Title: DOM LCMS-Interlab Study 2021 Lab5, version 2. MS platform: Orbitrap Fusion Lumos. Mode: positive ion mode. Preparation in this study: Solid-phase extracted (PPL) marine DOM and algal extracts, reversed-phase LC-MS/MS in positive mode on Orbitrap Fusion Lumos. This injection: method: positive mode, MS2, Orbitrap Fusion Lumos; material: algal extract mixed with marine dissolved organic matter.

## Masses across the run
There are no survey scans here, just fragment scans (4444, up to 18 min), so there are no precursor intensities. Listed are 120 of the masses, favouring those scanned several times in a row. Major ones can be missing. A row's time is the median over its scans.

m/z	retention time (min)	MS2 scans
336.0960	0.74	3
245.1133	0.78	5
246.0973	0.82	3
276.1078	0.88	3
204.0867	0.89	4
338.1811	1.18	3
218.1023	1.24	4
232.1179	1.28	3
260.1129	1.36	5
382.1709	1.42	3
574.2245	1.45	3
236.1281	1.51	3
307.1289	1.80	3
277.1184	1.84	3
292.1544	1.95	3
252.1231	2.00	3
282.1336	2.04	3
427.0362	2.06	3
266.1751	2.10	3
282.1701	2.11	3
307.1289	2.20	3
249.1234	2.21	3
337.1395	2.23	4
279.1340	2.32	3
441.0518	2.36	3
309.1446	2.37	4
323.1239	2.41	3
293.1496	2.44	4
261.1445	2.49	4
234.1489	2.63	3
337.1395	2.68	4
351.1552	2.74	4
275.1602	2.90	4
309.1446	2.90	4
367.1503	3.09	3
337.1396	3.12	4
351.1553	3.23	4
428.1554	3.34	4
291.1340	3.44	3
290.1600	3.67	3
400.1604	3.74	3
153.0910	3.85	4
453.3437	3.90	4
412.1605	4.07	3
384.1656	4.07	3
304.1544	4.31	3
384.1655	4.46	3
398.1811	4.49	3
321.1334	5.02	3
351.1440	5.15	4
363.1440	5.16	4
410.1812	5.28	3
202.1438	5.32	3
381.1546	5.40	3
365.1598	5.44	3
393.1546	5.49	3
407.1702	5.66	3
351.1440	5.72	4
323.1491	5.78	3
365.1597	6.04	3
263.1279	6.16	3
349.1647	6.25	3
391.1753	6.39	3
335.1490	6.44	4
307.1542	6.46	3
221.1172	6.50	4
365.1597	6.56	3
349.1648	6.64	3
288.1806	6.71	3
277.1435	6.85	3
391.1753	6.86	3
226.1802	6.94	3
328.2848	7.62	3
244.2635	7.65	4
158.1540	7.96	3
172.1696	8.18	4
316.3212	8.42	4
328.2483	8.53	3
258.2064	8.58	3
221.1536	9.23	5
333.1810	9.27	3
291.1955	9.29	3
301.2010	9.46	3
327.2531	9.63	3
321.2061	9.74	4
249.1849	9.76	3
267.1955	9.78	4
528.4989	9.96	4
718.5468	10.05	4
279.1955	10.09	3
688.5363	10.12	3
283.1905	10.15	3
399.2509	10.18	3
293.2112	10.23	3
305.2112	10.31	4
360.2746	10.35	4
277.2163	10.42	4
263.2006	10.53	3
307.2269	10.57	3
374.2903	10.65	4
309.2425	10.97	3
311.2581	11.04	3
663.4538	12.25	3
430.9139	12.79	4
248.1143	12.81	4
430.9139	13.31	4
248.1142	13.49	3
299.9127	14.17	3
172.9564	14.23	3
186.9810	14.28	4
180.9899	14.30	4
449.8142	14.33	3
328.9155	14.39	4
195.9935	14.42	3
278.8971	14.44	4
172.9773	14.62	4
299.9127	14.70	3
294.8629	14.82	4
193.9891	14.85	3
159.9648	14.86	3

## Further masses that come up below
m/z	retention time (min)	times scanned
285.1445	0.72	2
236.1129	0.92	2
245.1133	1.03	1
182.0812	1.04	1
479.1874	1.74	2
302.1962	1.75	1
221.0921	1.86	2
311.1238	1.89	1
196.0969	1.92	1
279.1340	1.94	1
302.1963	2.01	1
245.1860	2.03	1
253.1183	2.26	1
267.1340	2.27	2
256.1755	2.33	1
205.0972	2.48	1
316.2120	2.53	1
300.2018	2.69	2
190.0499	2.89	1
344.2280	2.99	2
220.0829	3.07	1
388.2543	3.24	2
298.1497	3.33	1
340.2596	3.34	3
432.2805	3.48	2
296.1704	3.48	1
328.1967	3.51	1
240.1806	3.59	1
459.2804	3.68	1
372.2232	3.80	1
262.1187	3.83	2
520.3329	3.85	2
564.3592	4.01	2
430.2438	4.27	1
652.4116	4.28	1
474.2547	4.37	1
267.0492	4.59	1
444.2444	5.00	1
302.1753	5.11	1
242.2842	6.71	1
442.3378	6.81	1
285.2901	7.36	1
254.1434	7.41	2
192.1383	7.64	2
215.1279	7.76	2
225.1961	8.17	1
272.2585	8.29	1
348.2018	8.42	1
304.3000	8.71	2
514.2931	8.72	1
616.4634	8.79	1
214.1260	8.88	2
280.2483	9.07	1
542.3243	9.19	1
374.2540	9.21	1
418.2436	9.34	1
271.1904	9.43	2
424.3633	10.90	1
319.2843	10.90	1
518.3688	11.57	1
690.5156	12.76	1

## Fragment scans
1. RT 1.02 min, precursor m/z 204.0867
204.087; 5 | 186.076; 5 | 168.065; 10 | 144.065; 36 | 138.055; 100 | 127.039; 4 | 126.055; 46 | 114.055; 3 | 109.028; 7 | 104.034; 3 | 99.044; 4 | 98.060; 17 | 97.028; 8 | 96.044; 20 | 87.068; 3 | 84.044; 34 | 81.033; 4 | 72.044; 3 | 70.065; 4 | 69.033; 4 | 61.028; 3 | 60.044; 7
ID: Level 2: N-acetylglucosamine | C8H15NO6 | [M+H-H2O]+ | CC(=O)NC1C(O)OC(CO)C(O)C1O The spectrum does not separate it from N-Acetyl-D-Mannosamine (CC(=O)NC(C=O)C(O)C(O)C(O)CO). Compound class: Organic oxygen compounds / Organooxygen compounds.
Fragment ions:
204.087 C8H14NO5+ (precursor)
186.076 C8H12NO4+ loss of H2O
168.065 C8H10NO3+ loss of 2 H2O
144.065 C6H10NO3+ loss of C2H4O2
138.055 C7H8NO2+
127.039 C6H7O3+ loss of C2H7NO2
126.055 C6H8NO2+ loss of C2H6O3
114.055 C5H8NO2+ loss of C3H6O3
109.028 C6H5O2+
99.044 C5H7O2+
98.060 C5H8NO+
97.028 C5H5O2+
96.044 C5H6NO+
84.044 C4H6NO+
81.033 C5H5O+
72.044 C3H6NO+
70.065 C4H8N+
69.033 C4H5O+
61.028 C2H5O2+
60.044 C2H6NO+

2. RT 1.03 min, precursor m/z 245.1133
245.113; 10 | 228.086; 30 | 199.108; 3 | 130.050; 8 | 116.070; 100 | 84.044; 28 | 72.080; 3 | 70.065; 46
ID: [M+H]+ of C10H16N2O5; best candidate, uncertain: gamma-Glutamylproline, NC(CCC(=O)N1CCCC1C(=O)O)C(=O)O. Class: Carboxylic acids and derivatives.
Structure candidates for C10H16N2O5 [M+H]+, most likely first:
gamma-Glutamylproline, NC(CCC(=O)N1CCCC1C(=O)O)C(=O)O, p=62%
Glu-Pro, NC(CCC(=O)O)C(=O)N1CCCC1C(=O)O, p=4%
not listed, p=34%
Fragment ions:
245.113 C10H17N2O5+ (precursor)
228.086 C10H14NO5+ loss of NH3
130.050 C5H8NO3+
116.070 C5H10NO2+
84.044 C4H6NO+
70.065 C4H8N+

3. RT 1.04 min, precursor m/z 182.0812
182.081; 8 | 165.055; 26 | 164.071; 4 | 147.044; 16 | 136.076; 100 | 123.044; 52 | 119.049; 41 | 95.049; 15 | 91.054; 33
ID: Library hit: Tyrosine; C9H11NO3; [M+H]+; NC(Cc1ccc(O)cc1)C(=O)O. Class: Organic acids and derivatives > Carboxylic acids and derivatives.
Fragment ions:
182.081 C9H12NO3+ (precursor)
165.055 C9H9O3+ loss of NH3
147.044 C9H7O2+ loss of H2O + NH3
136.076 C8H10NO+ loss of CH2O2
123.044 C7H7O2+ loss of C2H5NO
119.049 C8H7O+ loss of CH5NO2
95.049 C6H7O+ loss of C3H5NO2
91.054 C7H7+ loss of C2H5NO3

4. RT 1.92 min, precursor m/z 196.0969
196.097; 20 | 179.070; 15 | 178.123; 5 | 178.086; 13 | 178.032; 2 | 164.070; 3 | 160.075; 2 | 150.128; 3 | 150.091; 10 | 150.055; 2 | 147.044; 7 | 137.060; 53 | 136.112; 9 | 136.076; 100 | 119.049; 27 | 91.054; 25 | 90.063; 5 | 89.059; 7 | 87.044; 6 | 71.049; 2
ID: [M+H]+ of C10H13NO3. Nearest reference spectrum Tyrosine methyl ester, COC(=O)C(N)Cc1ccc(O)cc1; the fit is partial, so an isomer is as likely. (Carboxylic acids and derivatives).
Fragment ions:
196.097 C10H14NO3+ (precursor)
179.070 C10H11O3+ loss of NH3
147.044 C9H7O2+
137.060 C8H9O2+ loss of C2H5NO
136.076 C8H10NO+ loss of C2H4O2
119.049 C8H7O+ loss of C2H7NO2
91.054 C7H7+

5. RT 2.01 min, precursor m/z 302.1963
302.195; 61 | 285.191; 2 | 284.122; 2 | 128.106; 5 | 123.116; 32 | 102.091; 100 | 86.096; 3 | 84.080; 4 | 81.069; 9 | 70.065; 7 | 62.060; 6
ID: [M+H]+ of C15H27NO5; best candidate, uncertain: CC1(C)CC(OC(=O)CCC(=O)O)CC(C)(C)N1CCO.
Structure candidates for C15H27NO5 [M+H]+, most likely first:
CC1(C)CC(OC(=O)CCC(=O)O)CC(C)(C)N1CCO, p=64%
CC1(C)CC(O)CC(C)(C)N1CCOC(=O)CCC(=O)O, p=5%
CCON1C(C)(C)CC(OC(=O)CCC(=O)O)CC1(C)C, p=4%
CC(O)N1C(C)(C)CC(OC(=O)CCC(=O)O)CC1(C)C, p=3%
not listed, p=24%
Fragment ions:
302.195 C15H28NO5+ (precursor)
128.106 C7H14NO+
123.116 C9H15+
102.091 C5H12NO+
81.069 C6H9+
70.065 C4H8N+
62.060 C2H8NO+

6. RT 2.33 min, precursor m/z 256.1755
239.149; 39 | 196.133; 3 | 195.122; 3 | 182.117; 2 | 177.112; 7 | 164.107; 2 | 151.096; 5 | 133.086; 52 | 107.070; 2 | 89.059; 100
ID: Best structure, with high confidence: pentaethylene glycol, OCCOCCOCCOCCOCCO (C10H22O6, [M+NH4]+). Class: Organooxygen compounds.
Structure candidates for C10H22O6 [M+NH4]+, most likely first:
pentaethylene glycol, OCCOCCOCCOCCOCCO, p=91%
not listed, p=9%
Fragment ions:
239.149 C10H23O6+ loss of NH3
177.112 C8H17O4+
151.096 C6H15O4+
133.086 C6H13O3+
89.059 C4H9O2+

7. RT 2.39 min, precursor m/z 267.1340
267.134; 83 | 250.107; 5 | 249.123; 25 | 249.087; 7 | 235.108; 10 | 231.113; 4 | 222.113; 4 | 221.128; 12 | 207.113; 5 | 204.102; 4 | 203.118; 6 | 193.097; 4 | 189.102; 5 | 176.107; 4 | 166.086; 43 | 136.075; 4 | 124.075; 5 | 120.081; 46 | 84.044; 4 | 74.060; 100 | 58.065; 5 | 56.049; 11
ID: C13H18N2O4, [M+H]+: H-Thr-Phe-OH or an isomer (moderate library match). CC(O)C(N)C(=O)NC(Cc1ccccc1)C(=O)O. Compound class: Organic acids and derivatives > Carboxylic acids and derivatives.
Fragment ions:
267.134 C13H19N2O4+ (precursor)
249.123 C13H17N2O3+ loss of H2O
221.128 C12H17N2O2+ loss of CH2O2
203.118 C12H15N2O+ loss of CH2O2 + H2O
176.107 C11H14NO+ loss of C2H5NO3
166.086 C9H12NO2+
136.075 C8H10NO+
120.081 C8H10N+
84.044 C4H6NO+
74.060 C3H8NO+
58.065 C3H8N+
56.049 C3H6N+

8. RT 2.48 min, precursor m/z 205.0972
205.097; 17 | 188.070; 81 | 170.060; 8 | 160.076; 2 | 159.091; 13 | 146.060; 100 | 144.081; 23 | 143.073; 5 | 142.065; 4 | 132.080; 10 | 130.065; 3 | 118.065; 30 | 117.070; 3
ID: Tryptophan, C11H12N2O2, [M+H]+, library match (level 2). SMILES NC(Cc1c[nH]c2ccccc12)C(=O)O. (Organoheterocyclic compounds > Indoles and derivatives).
Fragment ions:
205.097 C11H13N2O2+ (precursor)
188.070 C11H10NO2+ loss of NH3
170.060 C11H8NO+ loss of H2O + NH3
160.076 C10H10NO+ loss of CH3NO
159.091 C10H11N2+ tryptophan immonium
146.060 C9H8NO+ loss of C2H5NO
144.081 C10H10N+ loss of CH3NO2
142.065 C10H8N+ loss of CH5NO2
132.080 C9H10N+ loss of C2H3NO2
130.065 C9H8N+ indolylmethyl (quinolinium)
118.065 C8H8N+ loss of C3H5NO2
117.070 C9H9+ loss of C2H4N2O2

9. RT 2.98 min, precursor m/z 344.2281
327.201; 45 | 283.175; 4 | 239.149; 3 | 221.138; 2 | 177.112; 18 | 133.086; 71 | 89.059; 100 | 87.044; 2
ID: Best structure, with high confidence: heptaethylene glycol, OCCOCCOCCOCCOCCOCCOCCO (C14H30O8, [M+NH4]+). Class: Organooxygen compounds.
Structure candidates for C14H30O8 [M+NH4]+, most likely first:
heptaethylene glycol, OCCOCCOCCOCCOCCOCCOCCO, p=96%
not listed, p=4%
Fragment ions:
327.201 C14H31O8+ loss of NH3
177.112 C8H17O4+
133.086 C6H13O3+
89.059 C4H9O2+

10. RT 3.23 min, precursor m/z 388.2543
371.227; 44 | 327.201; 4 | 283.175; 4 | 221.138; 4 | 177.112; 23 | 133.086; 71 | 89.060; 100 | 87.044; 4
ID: Best structure, with high confidence: Octaethylene glycol, OCCOCCOCCOCCOCCOCCOCCOCCO (C16H34O9, [M+NH4]+). Class: Organooxygen compounds.
Structure candidates for C16H34O9 [M+NH4]+, most likely first:
Octaethylene glycol, OCCOCCOCCOCCOCCOCCOCCOCCO, p=92%
not listed, p=8%
Fragment ions:
371.227 C16H35O9+ loss of NH3
283.175 C12H27O7+
177.112 C8H17O4+
133.086 C6H13O3+
89.060 C4H9O2+

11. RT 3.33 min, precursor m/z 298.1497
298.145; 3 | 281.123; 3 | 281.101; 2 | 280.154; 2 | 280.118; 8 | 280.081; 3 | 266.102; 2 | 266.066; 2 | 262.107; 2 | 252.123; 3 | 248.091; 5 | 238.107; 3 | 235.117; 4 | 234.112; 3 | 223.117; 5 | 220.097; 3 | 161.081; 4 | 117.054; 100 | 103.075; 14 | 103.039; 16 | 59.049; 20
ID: [M+NH4]+ of C11H20O8; best candidate, uncertain: COC(=O)COCCOCCOCCOCC(=O)O. Class: Carboxylic acids and derivatives.
Structure candidates for C11H20O8 [M+NH4]+, most likely first:
COC(=O)COCCOCCOCCOCC(=O)O, p=54%
not listed, p=46%
Fragment ions:
298.145 C11H24NO8+ (precursor)
235.117 C10H19O6+ loss of CH5NO2
223.117 C9H19O6+ loss of C2H5NO2
161.081 C7H13O4+
117.054 C5H9O3+
103.075 C5H11O2+
103.039 C4H7O3+
59.049 C3H7O+

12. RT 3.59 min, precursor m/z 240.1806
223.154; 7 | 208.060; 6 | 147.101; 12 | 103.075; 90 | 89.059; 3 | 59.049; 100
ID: Best structure, with high confidence: Tetraglyme, COCCOCCOCCOCCOC (C10H22O5, [M+NH4]+). Class: Organooxygen compounds.
Structure candidates for C10H22O5 [M+NH4]+, most likely first:
Tetraglyme, COCCOCCOCCOCCOC, p=99%
not listed, p=1%
Fragment ions:
223.154 C10H23O5+ loss of NH3
147.101 C7H15O3+
103.075 C5H11O2+
59.049 C3H7O+

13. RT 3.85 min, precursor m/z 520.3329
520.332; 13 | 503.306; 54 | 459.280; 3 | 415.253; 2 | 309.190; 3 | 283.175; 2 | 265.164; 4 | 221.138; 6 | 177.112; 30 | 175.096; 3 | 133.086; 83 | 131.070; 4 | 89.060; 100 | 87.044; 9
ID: C22H46O12, seen as [M+NH4]+. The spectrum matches undecaethylene glycol, C(COCCOCCOCCO)OCCOCCOCCOCCOCCOCCOCCO (MSI level 2). (Organic oxygen compounds / Organooxygen compounds).
Fragment ions:
520.332 C22H50NO12+ (precursor)
503.306 C22H47O12+ loss of NH3
221.138 C10H21O5+
177.112 C8H17O4+
175.096 C8H15O4+
133.086 C6H13O3+
131.070 C6H11O3+
89.060 C4H9O2+
87.044 C4H7O2+

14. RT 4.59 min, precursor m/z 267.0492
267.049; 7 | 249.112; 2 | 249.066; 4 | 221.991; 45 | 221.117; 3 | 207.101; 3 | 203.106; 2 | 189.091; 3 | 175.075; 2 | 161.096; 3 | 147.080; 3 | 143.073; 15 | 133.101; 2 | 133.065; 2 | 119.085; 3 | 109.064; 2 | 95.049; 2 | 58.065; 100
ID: Tentatively 5-Bromo-DMT, CN(C)CCc1c[nH]c2ccc(Br)cc12 or a related isomer (C12H15BrN2, [M+H]+). Class: Indoles and derivatives.
Structure candidates for C12H15BrN2 [M+H]+, most likely first:
5-Bromo-DMT, CN(C)CCc1c[nH]c2ccc(Br)cc12, p=35%
2-(6-bromo-1H-indol-3-yl)-N,N-dimethylethanamine, CN(C)CCc1c[nH]c2cc(Br)ccc12, p=5%
not listed, p=60%
Fragment ions:
267.049 C12H16BrN2+ (precursor)
221.991 C10H9BrN+ loss of C2H7N
143.073 C10H9N+•
58.065 C3H8N+

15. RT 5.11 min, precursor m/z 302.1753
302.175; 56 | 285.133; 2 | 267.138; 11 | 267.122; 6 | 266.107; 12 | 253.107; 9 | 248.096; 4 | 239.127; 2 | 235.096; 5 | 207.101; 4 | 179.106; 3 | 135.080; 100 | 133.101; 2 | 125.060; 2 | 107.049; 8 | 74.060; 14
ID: Tentatively 4-[2-[4-(oxiran-2-ylmethoxy)phenyl]propan-2-yl]phenol, CC(C)(c1ccc(O)cc1)c1ccc(OCC2CO2)cc1 or a related isomer (C18H20O3, [M+NH4]+).
Structure candidates for C18H20O3 [M+NH4]+, most likely first:
4-[2-[4-(oxiran-2-ylmethoxy)phenyl]propan-2-yl]phenol, CC(C)(c1ccc(O)cc1)c1ccc(OCC2CO2)cc1, p=27%
not listed, p=73%
Fragment ions:
302.175 C18H24NO3+ (precursor)
267.138 C18H19O2+ loss of H2O + NH3
207.101 C12H15O3+ loss of C6H9N
135.080 C9H11O+
107.049 C7H7O+

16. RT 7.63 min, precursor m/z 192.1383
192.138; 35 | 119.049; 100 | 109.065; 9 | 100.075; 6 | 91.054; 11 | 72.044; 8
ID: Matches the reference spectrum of DEET. Formula C12H17NO, ion [M+H]+, structure CCN(CC)C(=O)c1cccc(C)c1. (Benzenoids / Benzene and substituted derivatives).
Fragment ions:
192.138 C12H18NO+ (precursor)
119.049 C8H7O+ loss of C4H11N
109.065 C7H9O+ loss of C5H9N
100.075 C5H10NO+ loss of C7H8
91.054 C7H7+
72.044 C3H6NO+

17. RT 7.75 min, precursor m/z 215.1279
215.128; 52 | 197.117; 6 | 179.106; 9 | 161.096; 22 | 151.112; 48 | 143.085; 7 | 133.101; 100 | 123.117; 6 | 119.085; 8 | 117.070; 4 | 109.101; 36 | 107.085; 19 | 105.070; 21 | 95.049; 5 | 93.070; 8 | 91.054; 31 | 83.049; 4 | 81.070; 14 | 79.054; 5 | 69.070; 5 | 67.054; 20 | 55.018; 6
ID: Level 3: C11H18O4 | [M+H]+ | 2-Undecenedioic acid or isomer | O=C(O)C=CCCCCCCCC(=O)O. Belongs to Fatty Acyls.
Fragment ions:
215.128 C11H19O4+ (precursor)
151.112 C10H15O+ loss of CH2O2 + H2O
133.101 C10H13+
123.117 C9H15+ loss of C2H4O4
109.101 C8H13+
107.085 C8H11+
105.070 C8H9+
95.049 C6H7O+
93.070 C7H9+
91.054 C7H7+
83.049 C5H7O+
81.070 C6H9+
79.054 C6H7+

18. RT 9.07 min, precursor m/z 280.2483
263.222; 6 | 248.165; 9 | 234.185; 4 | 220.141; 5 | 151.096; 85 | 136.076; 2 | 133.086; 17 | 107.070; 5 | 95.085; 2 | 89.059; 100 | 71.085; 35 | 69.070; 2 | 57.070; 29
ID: [M+NH4]+ of C14H30O4; best candidate, uncertain: 2-[2-(2-octoxyethoxy)ethoxy]ethanol, CCCCCCCCOCCOCCOCCO. Class: Organooxygen compounds.
Structure candidates for C14H30O4 [M+NH4]+, most likely first:
2-[2-(2-octoxyethoxy)ethoxy]ethanol, CCCCCCCCOCCOCCOCCO, p=58%
2-[2-[2-(2-ethylhexoxy)ethoxy]ethoxy]ethanol, CCCCC(CC)COCCOCCOCCO, p=3%
not listed, p=39%
Fragment ions:
263.222 C14H31O4+ loss of NH3
151.096 C6H15O4+
107.070 C4H11O3+
71.085 C5H11+
57.070 C4H9+

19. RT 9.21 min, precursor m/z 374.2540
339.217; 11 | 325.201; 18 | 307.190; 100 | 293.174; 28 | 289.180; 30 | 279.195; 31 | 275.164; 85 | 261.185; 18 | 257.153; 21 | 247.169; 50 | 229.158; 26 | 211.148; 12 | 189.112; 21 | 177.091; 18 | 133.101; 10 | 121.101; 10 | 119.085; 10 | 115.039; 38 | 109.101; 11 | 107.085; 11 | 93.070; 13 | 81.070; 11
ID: Tentatively dimethyl 6,12-dioxoheptadecanedioate, COC(=O)CCCCC(=O)CCCCCC(=O)CCCCC(=O)OC or a related isomer (C19H32O6, [M+NH4]+). Class: Fatty Acyls.
Fragment ions:
339.217 C19H31O5+ loss of H2O + NH3
325.201 C18H29O5+
307.190 C18H27O4+
293.174 C17H25O4+
289.180 C18H25O3+
279.195 C17H27O3+
275.164 C17H23O3+
261.185 C17H25O2+
257.153 C17H21O2+
247.169 C16H23O2+
229.158 C16H21O+
211.148 C16H19+
189.112 C9H17O4+
177.091 C11H13O2+
133.101 C10H13+
121.101 C9H13+
119.085 C9H11+
115.039 C5H7O3+
109.101 C8H13+
107.085 C8H11+
93.070 C7H9+
81.070 C6H9+

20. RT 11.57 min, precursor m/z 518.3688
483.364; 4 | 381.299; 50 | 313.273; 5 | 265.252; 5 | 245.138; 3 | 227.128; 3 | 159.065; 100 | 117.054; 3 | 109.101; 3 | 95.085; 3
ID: Tentatively 2,3-diacetyloxypropyl 12-acetyloxyoctadecanoate, CCCCCCC(CCCCCCCCCCC(=O)OCC(COC(C)=O)OC(C)=O)OC(C)=O or a related isomer (C27H48O8, [M+NH4]+).
Structure candidates for C27H48O8 [M+NH4]+, most likely first:
2,3-diacetyloxypropyl 12-acetyloxyoctadecanoate, CCCCCCC(CCCCCCCCCCC(=O)OCC(COC(C)=O)OC(C)=O)OC(C)=O, p=39%
1,3-diacetyloxypropan-2-yl 12-acetyloxyoctadecanoate, CCCCCCC(CCCCCCCCCCC(=O)OC(COC(C)=O)COC(C)=O)OC(C)=O, p=7%
2,3-diacetyloxypropyl 10-acetyloxyoctadecanoate, CCCCCCCCC(CCCCCCCCC(=O)OCC(COC(C)=O)OC(C)=O)OC(C)=O, p=4%
not listed, p=50%
Fragment ions:
381.299 C23H41O4+
313.273 C19H37O3+
265.252 C18H33O+
159.065 C7H11O4+

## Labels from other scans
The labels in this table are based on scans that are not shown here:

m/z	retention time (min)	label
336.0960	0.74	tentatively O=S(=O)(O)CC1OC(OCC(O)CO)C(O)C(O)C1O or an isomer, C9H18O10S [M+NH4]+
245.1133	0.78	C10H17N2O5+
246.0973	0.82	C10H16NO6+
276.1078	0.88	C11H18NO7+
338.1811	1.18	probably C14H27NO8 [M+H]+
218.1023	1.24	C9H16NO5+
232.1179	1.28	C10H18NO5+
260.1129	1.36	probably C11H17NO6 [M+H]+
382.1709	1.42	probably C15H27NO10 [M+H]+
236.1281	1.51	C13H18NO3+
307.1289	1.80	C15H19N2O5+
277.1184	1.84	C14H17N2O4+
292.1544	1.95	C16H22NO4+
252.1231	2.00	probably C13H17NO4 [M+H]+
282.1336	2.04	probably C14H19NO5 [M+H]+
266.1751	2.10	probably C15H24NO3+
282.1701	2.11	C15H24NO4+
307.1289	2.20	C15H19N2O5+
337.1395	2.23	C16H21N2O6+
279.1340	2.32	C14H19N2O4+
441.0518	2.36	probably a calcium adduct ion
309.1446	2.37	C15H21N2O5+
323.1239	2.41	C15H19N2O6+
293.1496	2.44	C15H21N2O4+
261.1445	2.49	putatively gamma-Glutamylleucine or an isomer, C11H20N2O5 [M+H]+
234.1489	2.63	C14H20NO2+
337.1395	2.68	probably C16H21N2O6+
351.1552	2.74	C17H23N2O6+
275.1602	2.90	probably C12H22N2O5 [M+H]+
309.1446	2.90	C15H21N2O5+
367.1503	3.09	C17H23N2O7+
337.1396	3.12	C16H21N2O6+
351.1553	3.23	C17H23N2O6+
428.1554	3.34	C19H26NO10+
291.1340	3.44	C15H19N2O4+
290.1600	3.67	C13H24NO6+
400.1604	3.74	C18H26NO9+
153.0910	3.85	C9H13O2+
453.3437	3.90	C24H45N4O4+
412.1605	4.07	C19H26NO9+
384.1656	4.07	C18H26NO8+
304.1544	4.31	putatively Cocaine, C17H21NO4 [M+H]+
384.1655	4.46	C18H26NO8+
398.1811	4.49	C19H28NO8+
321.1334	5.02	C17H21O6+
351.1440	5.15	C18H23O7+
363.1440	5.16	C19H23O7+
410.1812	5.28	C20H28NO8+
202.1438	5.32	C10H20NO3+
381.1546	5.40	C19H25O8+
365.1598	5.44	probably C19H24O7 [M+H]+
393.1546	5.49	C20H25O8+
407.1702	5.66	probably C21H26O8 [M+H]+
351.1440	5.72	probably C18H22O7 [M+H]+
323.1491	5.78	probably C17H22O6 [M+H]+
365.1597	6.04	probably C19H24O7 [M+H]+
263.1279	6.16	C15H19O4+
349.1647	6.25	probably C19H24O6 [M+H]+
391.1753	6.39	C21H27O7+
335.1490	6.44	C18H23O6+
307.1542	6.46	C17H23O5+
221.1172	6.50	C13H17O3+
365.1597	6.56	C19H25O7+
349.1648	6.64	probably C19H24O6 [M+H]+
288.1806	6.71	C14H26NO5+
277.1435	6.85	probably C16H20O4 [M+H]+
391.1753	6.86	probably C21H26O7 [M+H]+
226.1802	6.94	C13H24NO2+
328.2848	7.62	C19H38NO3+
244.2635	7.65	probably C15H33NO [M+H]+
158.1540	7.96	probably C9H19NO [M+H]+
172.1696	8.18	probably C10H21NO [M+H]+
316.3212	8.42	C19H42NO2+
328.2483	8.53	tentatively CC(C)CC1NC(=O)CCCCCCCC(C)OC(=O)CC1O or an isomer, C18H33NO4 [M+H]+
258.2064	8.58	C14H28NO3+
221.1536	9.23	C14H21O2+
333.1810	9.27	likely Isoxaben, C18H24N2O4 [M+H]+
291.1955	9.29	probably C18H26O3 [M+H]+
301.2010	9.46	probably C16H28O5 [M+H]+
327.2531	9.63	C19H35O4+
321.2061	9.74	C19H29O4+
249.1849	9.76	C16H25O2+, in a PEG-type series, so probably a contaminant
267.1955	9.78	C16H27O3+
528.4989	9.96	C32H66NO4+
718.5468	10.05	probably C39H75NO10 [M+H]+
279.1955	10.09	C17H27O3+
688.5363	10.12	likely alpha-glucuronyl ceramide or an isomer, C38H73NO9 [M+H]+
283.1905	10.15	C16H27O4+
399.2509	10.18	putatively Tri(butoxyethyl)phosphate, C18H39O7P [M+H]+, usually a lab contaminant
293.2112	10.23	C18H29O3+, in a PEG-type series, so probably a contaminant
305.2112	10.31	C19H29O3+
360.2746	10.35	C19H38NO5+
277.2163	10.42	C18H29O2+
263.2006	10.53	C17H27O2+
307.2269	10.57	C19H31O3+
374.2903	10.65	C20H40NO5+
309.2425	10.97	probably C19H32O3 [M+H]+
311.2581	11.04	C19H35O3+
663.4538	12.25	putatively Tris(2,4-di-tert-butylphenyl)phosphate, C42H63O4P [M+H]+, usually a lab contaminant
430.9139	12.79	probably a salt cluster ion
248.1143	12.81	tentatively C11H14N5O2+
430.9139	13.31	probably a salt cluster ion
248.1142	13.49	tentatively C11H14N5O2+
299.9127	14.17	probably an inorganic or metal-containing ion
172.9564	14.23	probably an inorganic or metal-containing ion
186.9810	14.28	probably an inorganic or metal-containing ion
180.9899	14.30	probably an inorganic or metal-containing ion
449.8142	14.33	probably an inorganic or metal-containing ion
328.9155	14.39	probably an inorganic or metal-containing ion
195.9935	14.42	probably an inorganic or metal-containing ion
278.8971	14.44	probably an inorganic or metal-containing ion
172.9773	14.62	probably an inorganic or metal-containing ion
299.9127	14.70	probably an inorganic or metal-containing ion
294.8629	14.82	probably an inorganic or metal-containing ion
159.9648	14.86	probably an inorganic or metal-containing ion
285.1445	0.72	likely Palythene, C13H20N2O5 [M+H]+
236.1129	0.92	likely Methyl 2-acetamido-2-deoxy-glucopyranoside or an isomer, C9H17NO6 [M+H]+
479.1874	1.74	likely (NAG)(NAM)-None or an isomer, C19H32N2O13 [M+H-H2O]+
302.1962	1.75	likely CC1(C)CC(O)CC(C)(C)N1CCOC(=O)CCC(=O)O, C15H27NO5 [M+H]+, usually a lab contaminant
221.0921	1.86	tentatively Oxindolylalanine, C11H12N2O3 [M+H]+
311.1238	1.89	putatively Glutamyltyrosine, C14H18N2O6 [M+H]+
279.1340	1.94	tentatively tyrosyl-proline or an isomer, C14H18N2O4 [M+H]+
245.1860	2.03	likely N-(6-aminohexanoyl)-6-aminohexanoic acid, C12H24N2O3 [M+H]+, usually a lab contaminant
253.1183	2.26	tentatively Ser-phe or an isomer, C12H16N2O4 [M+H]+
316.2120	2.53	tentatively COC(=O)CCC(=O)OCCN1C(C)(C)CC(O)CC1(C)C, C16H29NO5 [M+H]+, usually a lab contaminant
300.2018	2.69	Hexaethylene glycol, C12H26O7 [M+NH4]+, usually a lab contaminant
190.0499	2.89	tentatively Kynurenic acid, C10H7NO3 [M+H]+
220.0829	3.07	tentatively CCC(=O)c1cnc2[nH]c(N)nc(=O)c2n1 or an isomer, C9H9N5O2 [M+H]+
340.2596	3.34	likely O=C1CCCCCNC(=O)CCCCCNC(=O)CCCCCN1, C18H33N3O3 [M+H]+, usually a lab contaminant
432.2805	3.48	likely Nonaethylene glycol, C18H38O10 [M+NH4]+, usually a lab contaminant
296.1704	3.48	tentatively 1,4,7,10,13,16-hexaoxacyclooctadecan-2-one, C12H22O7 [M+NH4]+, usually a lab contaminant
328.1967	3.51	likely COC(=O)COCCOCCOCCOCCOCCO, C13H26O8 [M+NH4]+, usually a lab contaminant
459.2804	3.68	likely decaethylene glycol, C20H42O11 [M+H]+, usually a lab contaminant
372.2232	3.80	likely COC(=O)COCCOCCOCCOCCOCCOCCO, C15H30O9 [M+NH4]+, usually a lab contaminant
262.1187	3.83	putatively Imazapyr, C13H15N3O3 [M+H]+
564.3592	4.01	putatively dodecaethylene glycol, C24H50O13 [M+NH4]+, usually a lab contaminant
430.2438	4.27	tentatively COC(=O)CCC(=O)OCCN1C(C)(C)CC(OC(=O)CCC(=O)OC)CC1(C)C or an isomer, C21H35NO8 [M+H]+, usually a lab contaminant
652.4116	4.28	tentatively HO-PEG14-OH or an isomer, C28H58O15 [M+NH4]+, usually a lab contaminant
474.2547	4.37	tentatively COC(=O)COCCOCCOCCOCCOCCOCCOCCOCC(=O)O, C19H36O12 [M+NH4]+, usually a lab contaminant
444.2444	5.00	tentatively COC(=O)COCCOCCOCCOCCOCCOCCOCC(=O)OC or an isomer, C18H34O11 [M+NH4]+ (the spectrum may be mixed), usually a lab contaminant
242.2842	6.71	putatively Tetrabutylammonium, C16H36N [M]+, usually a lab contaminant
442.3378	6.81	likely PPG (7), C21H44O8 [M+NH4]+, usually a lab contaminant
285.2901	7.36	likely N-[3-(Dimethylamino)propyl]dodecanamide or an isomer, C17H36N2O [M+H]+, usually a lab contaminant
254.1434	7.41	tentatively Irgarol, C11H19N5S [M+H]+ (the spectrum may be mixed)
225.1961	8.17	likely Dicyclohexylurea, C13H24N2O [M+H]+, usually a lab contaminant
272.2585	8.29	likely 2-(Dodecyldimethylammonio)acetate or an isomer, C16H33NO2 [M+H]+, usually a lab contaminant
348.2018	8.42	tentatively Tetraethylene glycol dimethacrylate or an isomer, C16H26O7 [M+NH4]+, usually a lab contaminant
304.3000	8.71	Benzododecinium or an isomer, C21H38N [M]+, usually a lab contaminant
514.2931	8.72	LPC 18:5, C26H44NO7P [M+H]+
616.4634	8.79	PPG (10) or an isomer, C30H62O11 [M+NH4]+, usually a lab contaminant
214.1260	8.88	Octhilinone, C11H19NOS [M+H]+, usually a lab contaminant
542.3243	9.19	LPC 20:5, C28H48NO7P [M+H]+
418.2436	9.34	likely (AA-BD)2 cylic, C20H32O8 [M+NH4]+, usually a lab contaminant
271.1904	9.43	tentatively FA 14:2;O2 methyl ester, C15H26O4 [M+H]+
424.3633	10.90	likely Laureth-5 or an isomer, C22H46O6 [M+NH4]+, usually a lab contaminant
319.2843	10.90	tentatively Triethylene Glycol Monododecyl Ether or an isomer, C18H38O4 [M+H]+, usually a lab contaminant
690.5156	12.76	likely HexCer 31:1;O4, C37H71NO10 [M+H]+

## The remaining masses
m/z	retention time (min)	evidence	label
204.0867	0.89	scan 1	putatively N-acetylglucosamine or an isomer, C8H15NO6 [M+H-H2O]+
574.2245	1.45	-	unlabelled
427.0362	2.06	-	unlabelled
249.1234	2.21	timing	probably [M+H-H2O]+ of the molecule that gives 267.1340 (tentatively H-Thr-Phe-OH or an isomer)
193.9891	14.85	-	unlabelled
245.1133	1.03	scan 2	tentatively gamma-Glutamylproline, C10H16N2O5 [M+H]+
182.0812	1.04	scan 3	putatively Tyrosine, C9H11NO3 [M+H]+
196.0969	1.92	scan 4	tentatively Tyrosine methyl ester or an isomer, C10H13NO3 [M+H]+
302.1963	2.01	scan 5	tentatively CC1(C)CC(OC(=O)CCC(=O)O)CC(C)(C)N1CCO, C15H27NO5 [M+H]+, usually a lab contaminant
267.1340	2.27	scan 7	tentatively H-Thr-Phe-OH or an isomer, C13H18N2O4 [M+H]+
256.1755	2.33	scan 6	pentaethylene glycol, C10H22O6 [M+NH4]+, usually a lab contaminant
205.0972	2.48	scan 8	putatively Tryptophan, C11H12N2O2 [M+H]+
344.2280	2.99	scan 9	heptaethylene glycol, C14H30O8 [M+NH4]+, usually a lab contaminant
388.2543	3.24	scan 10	Octaethylene glycol, C16H34O9 [M+NH4]+, usually a lab contaminant
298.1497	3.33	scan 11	tentatively COC(=O)COCCOCCOCCOCC(=O)O, C11H20O8 [M+NH4]+, usually a lab contaminant
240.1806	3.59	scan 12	Tetraglyme, C10H22O5 [M+NH4]+, usually a lab contaminant
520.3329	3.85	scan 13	putatively undecaethylene glycol, C22H46O12 [M+NH4]+, usually a lab contaminant
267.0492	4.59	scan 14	tentatively 5-Bromo-DMT or an isomer, C12H15BrN2 [M+H]+
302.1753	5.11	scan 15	tentatively 4-[2-[4-(oxiran-2-ylmethoxy)phenyl]propan-2-yl]phenol or an isomer, C18H20O3 [M+NH4]+, usually a lab contaminant
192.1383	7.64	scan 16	putatively DEET, C12H17NO [M+H]+
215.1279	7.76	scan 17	tentatively 2-Undecenedioic acid or an isomer, C11H18O4 [M+H]+
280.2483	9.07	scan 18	tentatively 2-[2-(2-octoxyethoxy)ethoxy]ethanol, C14H30O4 [M+NH4]+, usually a lab contaminant
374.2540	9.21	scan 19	tentatively dimethyl 6,12-dioxoheptadecanedioate or an isomer, C19H32O6 [M+NH4]+
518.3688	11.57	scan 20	tentatively 2,3-diacetyloxypropyl 12-acetyloxyoctadecanoate or an isomer, C27H48O8 [M+NH4]+

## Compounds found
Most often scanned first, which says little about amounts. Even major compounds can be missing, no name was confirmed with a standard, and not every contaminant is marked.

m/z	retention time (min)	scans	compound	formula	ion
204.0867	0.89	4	putatively N-acetylglucosamine or an isomer	C8H15NO6	[M+H-H2O]+
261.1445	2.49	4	putatively gamma-Glutamylleucine or an isomer	C11H20N2O5	[M+H]+
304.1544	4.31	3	putatively Cocaine	C17H21NO4	[M+H]+
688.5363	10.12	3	likely alpha-glucuronyl ceramide or an isomer	C38H73NO9	[M+H]+
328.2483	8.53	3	tentatively CC(C)CC1NC(=O)CCCCCCCC(C)OC(=O)CC1O or an isomer	C18H33NO4	[M+H]+
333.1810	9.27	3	likely Isoxaben	C18H24N2O4	[M+H]+
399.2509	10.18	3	putatively Tri(butoxyethyl)phosphate, usually a lab contaminant	C18H39O7P	[M+H]+
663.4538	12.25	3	putatively Tris(2,4-di-tert-butylphenyl)phosphate, usually a lab contaminant	C42H63O4P	[M+H]+
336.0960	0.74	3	tentatively O=S(=O)(O)CC1OC(OCC(O)CO)C(O)C(O)C1O or an isomer	C9H18O10S	[M+NH4]+
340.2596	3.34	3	likely O=C1CCCCCNC(=O)CCCCCNC(=O)CCCCCN1, usually a lab contaminant	C18H33N3O3	[M+H]+
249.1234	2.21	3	tentatively H-Thr-Phe-OH or an isomer	C13H18N2O4	probably [M+H-H2O]+
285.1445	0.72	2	likely Palythene	C13H20N2O5	[M+H]+
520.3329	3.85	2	putatively undecaethylene glycol, usually a lab contaminant	C22H46O12	[M+NH4]+
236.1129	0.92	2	likely Methyl 2-acetamido-2-deoxy-glucopyranoside or an isomer	C9H17NO6	[M+H]+
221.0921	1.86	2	tentatively Oxindolylalanine	C11H12N2O3	[M+H]+
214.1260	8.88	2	Octhilinone, usually a lab contaminant	C11H19NOS	[M+H]+
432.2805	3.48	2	likely Nonaethylene glycol, usually a lab contaminant	C18H38O10	[M+NH4]+
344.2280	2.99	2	heptaethylene glycol, usually a lab contaminant	C14H30O8	[M+NH4]+
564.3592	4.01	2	putatively dodecaethylene glycol, usually a lab contaminant	C24H50O13	[M+NH4]+
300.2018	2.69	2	Hexaethylene glycol, usually a lab contaminant	C12H26O7	[M+NH4]+
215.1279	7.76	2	tentatively 2-Undecenedioic acid or an isomer	C11H18O4	[M+H]+
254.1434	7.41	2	tentatively Irgarol (the spectrum may be mixed)	C11H19N5S	[M+H]+
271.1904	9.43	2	tentatively FA 14:2;O2 methyl ester	C15H26O4	[M+H]+
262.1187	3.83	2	putatively Imazapyr	C13H15N3O3	[M+H]+
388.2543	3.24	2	Octaethylene glycol, usually a lab contaminant	C16H34O9	[M+NH4]+
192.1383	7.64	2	putatively DEET	C12H17NO	[M+H]+
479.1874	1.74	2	likely (NAG)(NAM)-None or an isomer	C19H32N2O13	[M+H-H2O]+
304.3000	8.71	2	Benzododecinium or an isomer, usually a lab contaminant	C21H38N	[M]+
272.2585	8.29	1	likely 2-(Dodecyldimethylammonio)acetate or an isomer, usually a lab contaminant	C16H33NO2	[M+H]+
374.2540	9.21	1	tentatively dimethyl 6,12-dioxoheptadecanedioate or an isomer	C19H32O6	[M+NH4]+
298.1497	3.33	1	tentatively COC(=O)COCCOCCOCCOCC(=O)O, usually a lab contaminant	C11H20O8	[M+NH4]+
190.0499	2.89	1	tentatively Kynurenic acid	C10H7NO3	[M+H]+
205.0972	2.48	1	putatively Tryptophan	C11H12N2O2	[M+H]+
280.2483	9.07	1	tentatively 2-[2-(2-octoxyethoxy)ethoxy]ethanol, usually a lab contaminant	C14H30O4	[M+NH4]+
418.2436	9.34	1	likely (AA-BD)2 cylic, usually a lab contaminant	C20H32O8	[M+NH4]+
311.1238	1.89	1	putatively Glutamyltyrosine	C14H18N2O6	[M+H]+
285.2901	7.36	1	likely N-[3-(Dimethylamino)propyl]dodecanamide or an isomer, usually a lab contaminant	C17H36N2O	[M+H]+
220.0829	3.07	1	tentatively CCC(=O)c1cnc2[nH]c(N)nc(=O)c2n1 or an isomer	C9H9N5O2	[M+H]+
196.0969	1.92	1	tentatively Tyrosine methyl ester or an isomer	C10H13NO3	[M+H]+
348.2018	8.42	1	tentatively Tetraethylene glycol dimethacrylate or an isomer, usually a lab contaminant	C16H26O7	[M+NH4]+
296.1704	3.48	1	tentatively 1,4,7,10,13,16-hexaoxacyclooctadecan-2-one, usually a lab contaminant	C12H22O7	[M+NH4]+
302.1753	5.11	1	tentatively 4-[2-[4-(oxiran-2-ylmethoxy)phenyl]propan-2-yl]phenol or an isomer, usually a lab contaminant	C18H20O3	[M+NH4]+
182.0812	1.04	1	putatively Tyrosine	C9H11NO3	[M+H]+
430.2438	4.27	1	tentatively COC(=O)CCC(=O)OCCN1C(C)(C)CC(OC(=O)CCC(=O)OC)CC1(C)C or an isomer, usually a lab contaminant	C21H35NO8	[M+H]+
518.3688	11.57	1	tentatively 2,3-diacetyloxypropyl 12-acetyloxyoctadecanoate or an isomer	C27H48O8	[M+NH4]+
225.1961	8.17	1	likely Dicyclohexylurea, usually a lab contaminant	C13H24N2O	[M+H]+
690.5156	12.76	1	likely HexCer 31:1;O4	C37H71NO10	[M+H]+
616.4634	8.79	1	PPG (10) or an isomer, usually a lab contaminant	C30H62O11	[M+NH4]+
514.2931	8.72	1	LPC 18:5	C26H44NO7P	[M+H]+
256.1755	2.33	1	pentaethylene glycol, usually a lab contaminant	C10H22O6	[M+NH4]+
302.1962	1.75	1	likely CC1(C)CC(O)CC(C)(C)N1CCOC(=O)CCC(=O)O, usually a lab contaminant	C15H27NO5	[M+H]+
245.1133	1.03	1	tentatively gamma-Glutamylproline	C10H16N2O5	[M+H]+
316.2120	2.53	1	tentatively COC(=O)CCC(=O)OCCN1C(C)(C)CC(O)CC1(C)C, usually a lab contaminant	C16H29NO5	[M+H]+
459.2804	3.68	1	likely decaethylene glycol, usually a lab contaminant	C20H42O11	[M+H]+
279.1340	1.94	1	tentatively tyrosyl-proline or an isomer	C14H18N2O4	[M+H]+
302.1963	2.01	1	tentatively CC1(C)CC(OC(=O)CCC(=O)O)CC(C)(C)N1CCO, usually a lab contaminant	C15H27NO5	[M+H]+
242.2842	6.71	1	putatively Tetrabutylammonium, usually a lab contaminant	C16H36N	[M]+
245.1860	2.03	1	likely N-(6-aminohexanoyl)-6-aminohexanoic acid, usually a lab contaminant	C12H24N2O3	[M+H]+
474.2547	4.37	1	tentatively COC(=O)COCCOCCOCCOCCOCCOCCOCCOCC(=O)O, usually a lab contaminant	C19H36O12	[M+NH4]+
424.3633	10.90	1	likely Laureth-5 or an isomer, usually a lab contaminant	C22H46O6	[M+NH4]+
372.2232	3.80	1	likely COC(=O)COCCOCCOCCOCCOCCOCCO, usually a lab contaminant	C15H30O9	[M+NH4]+
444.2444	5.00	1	tentatively COC(=O)COCCOCCOCCOCCOCCOCCOCC(=O)OC or an isomer (the spectrum may be mixed), usually a lab contaminant	C18H34O11	[M+NH4]+
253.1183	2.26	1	tentatively Ser-phe or an isomer	C12H16N2O4	[M+H]+
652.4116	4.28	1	tentatively HO-PEG14-OH or an isomer, usually a lab contaminant	C28H58O15	[M+NH4]+
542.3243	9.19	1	LPC 20:5	C28H48NO7P	[M+H]+
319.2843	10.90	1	tentatively Triethylene Glycol Monododecyl Ether or an isomer, usually a lab contaminant	C18H38O4	[M+H]+
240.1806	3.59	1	Tetraglyme, usually a lab contaminant	C10H22O5	[M+NH4]+
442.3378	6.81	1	likely PPG (7), usually a lab contaminant	C21H44O8	[M+NH4]+
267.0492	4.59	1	tentatively 5-Bromo-DMT or an isomer	C12H15BrN2	[M+H]+
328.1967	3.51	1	likely COC(=O)COCCOCCOCCOCCOCCO, usually a lab contaminant	C13H26O8	[M+NH4]+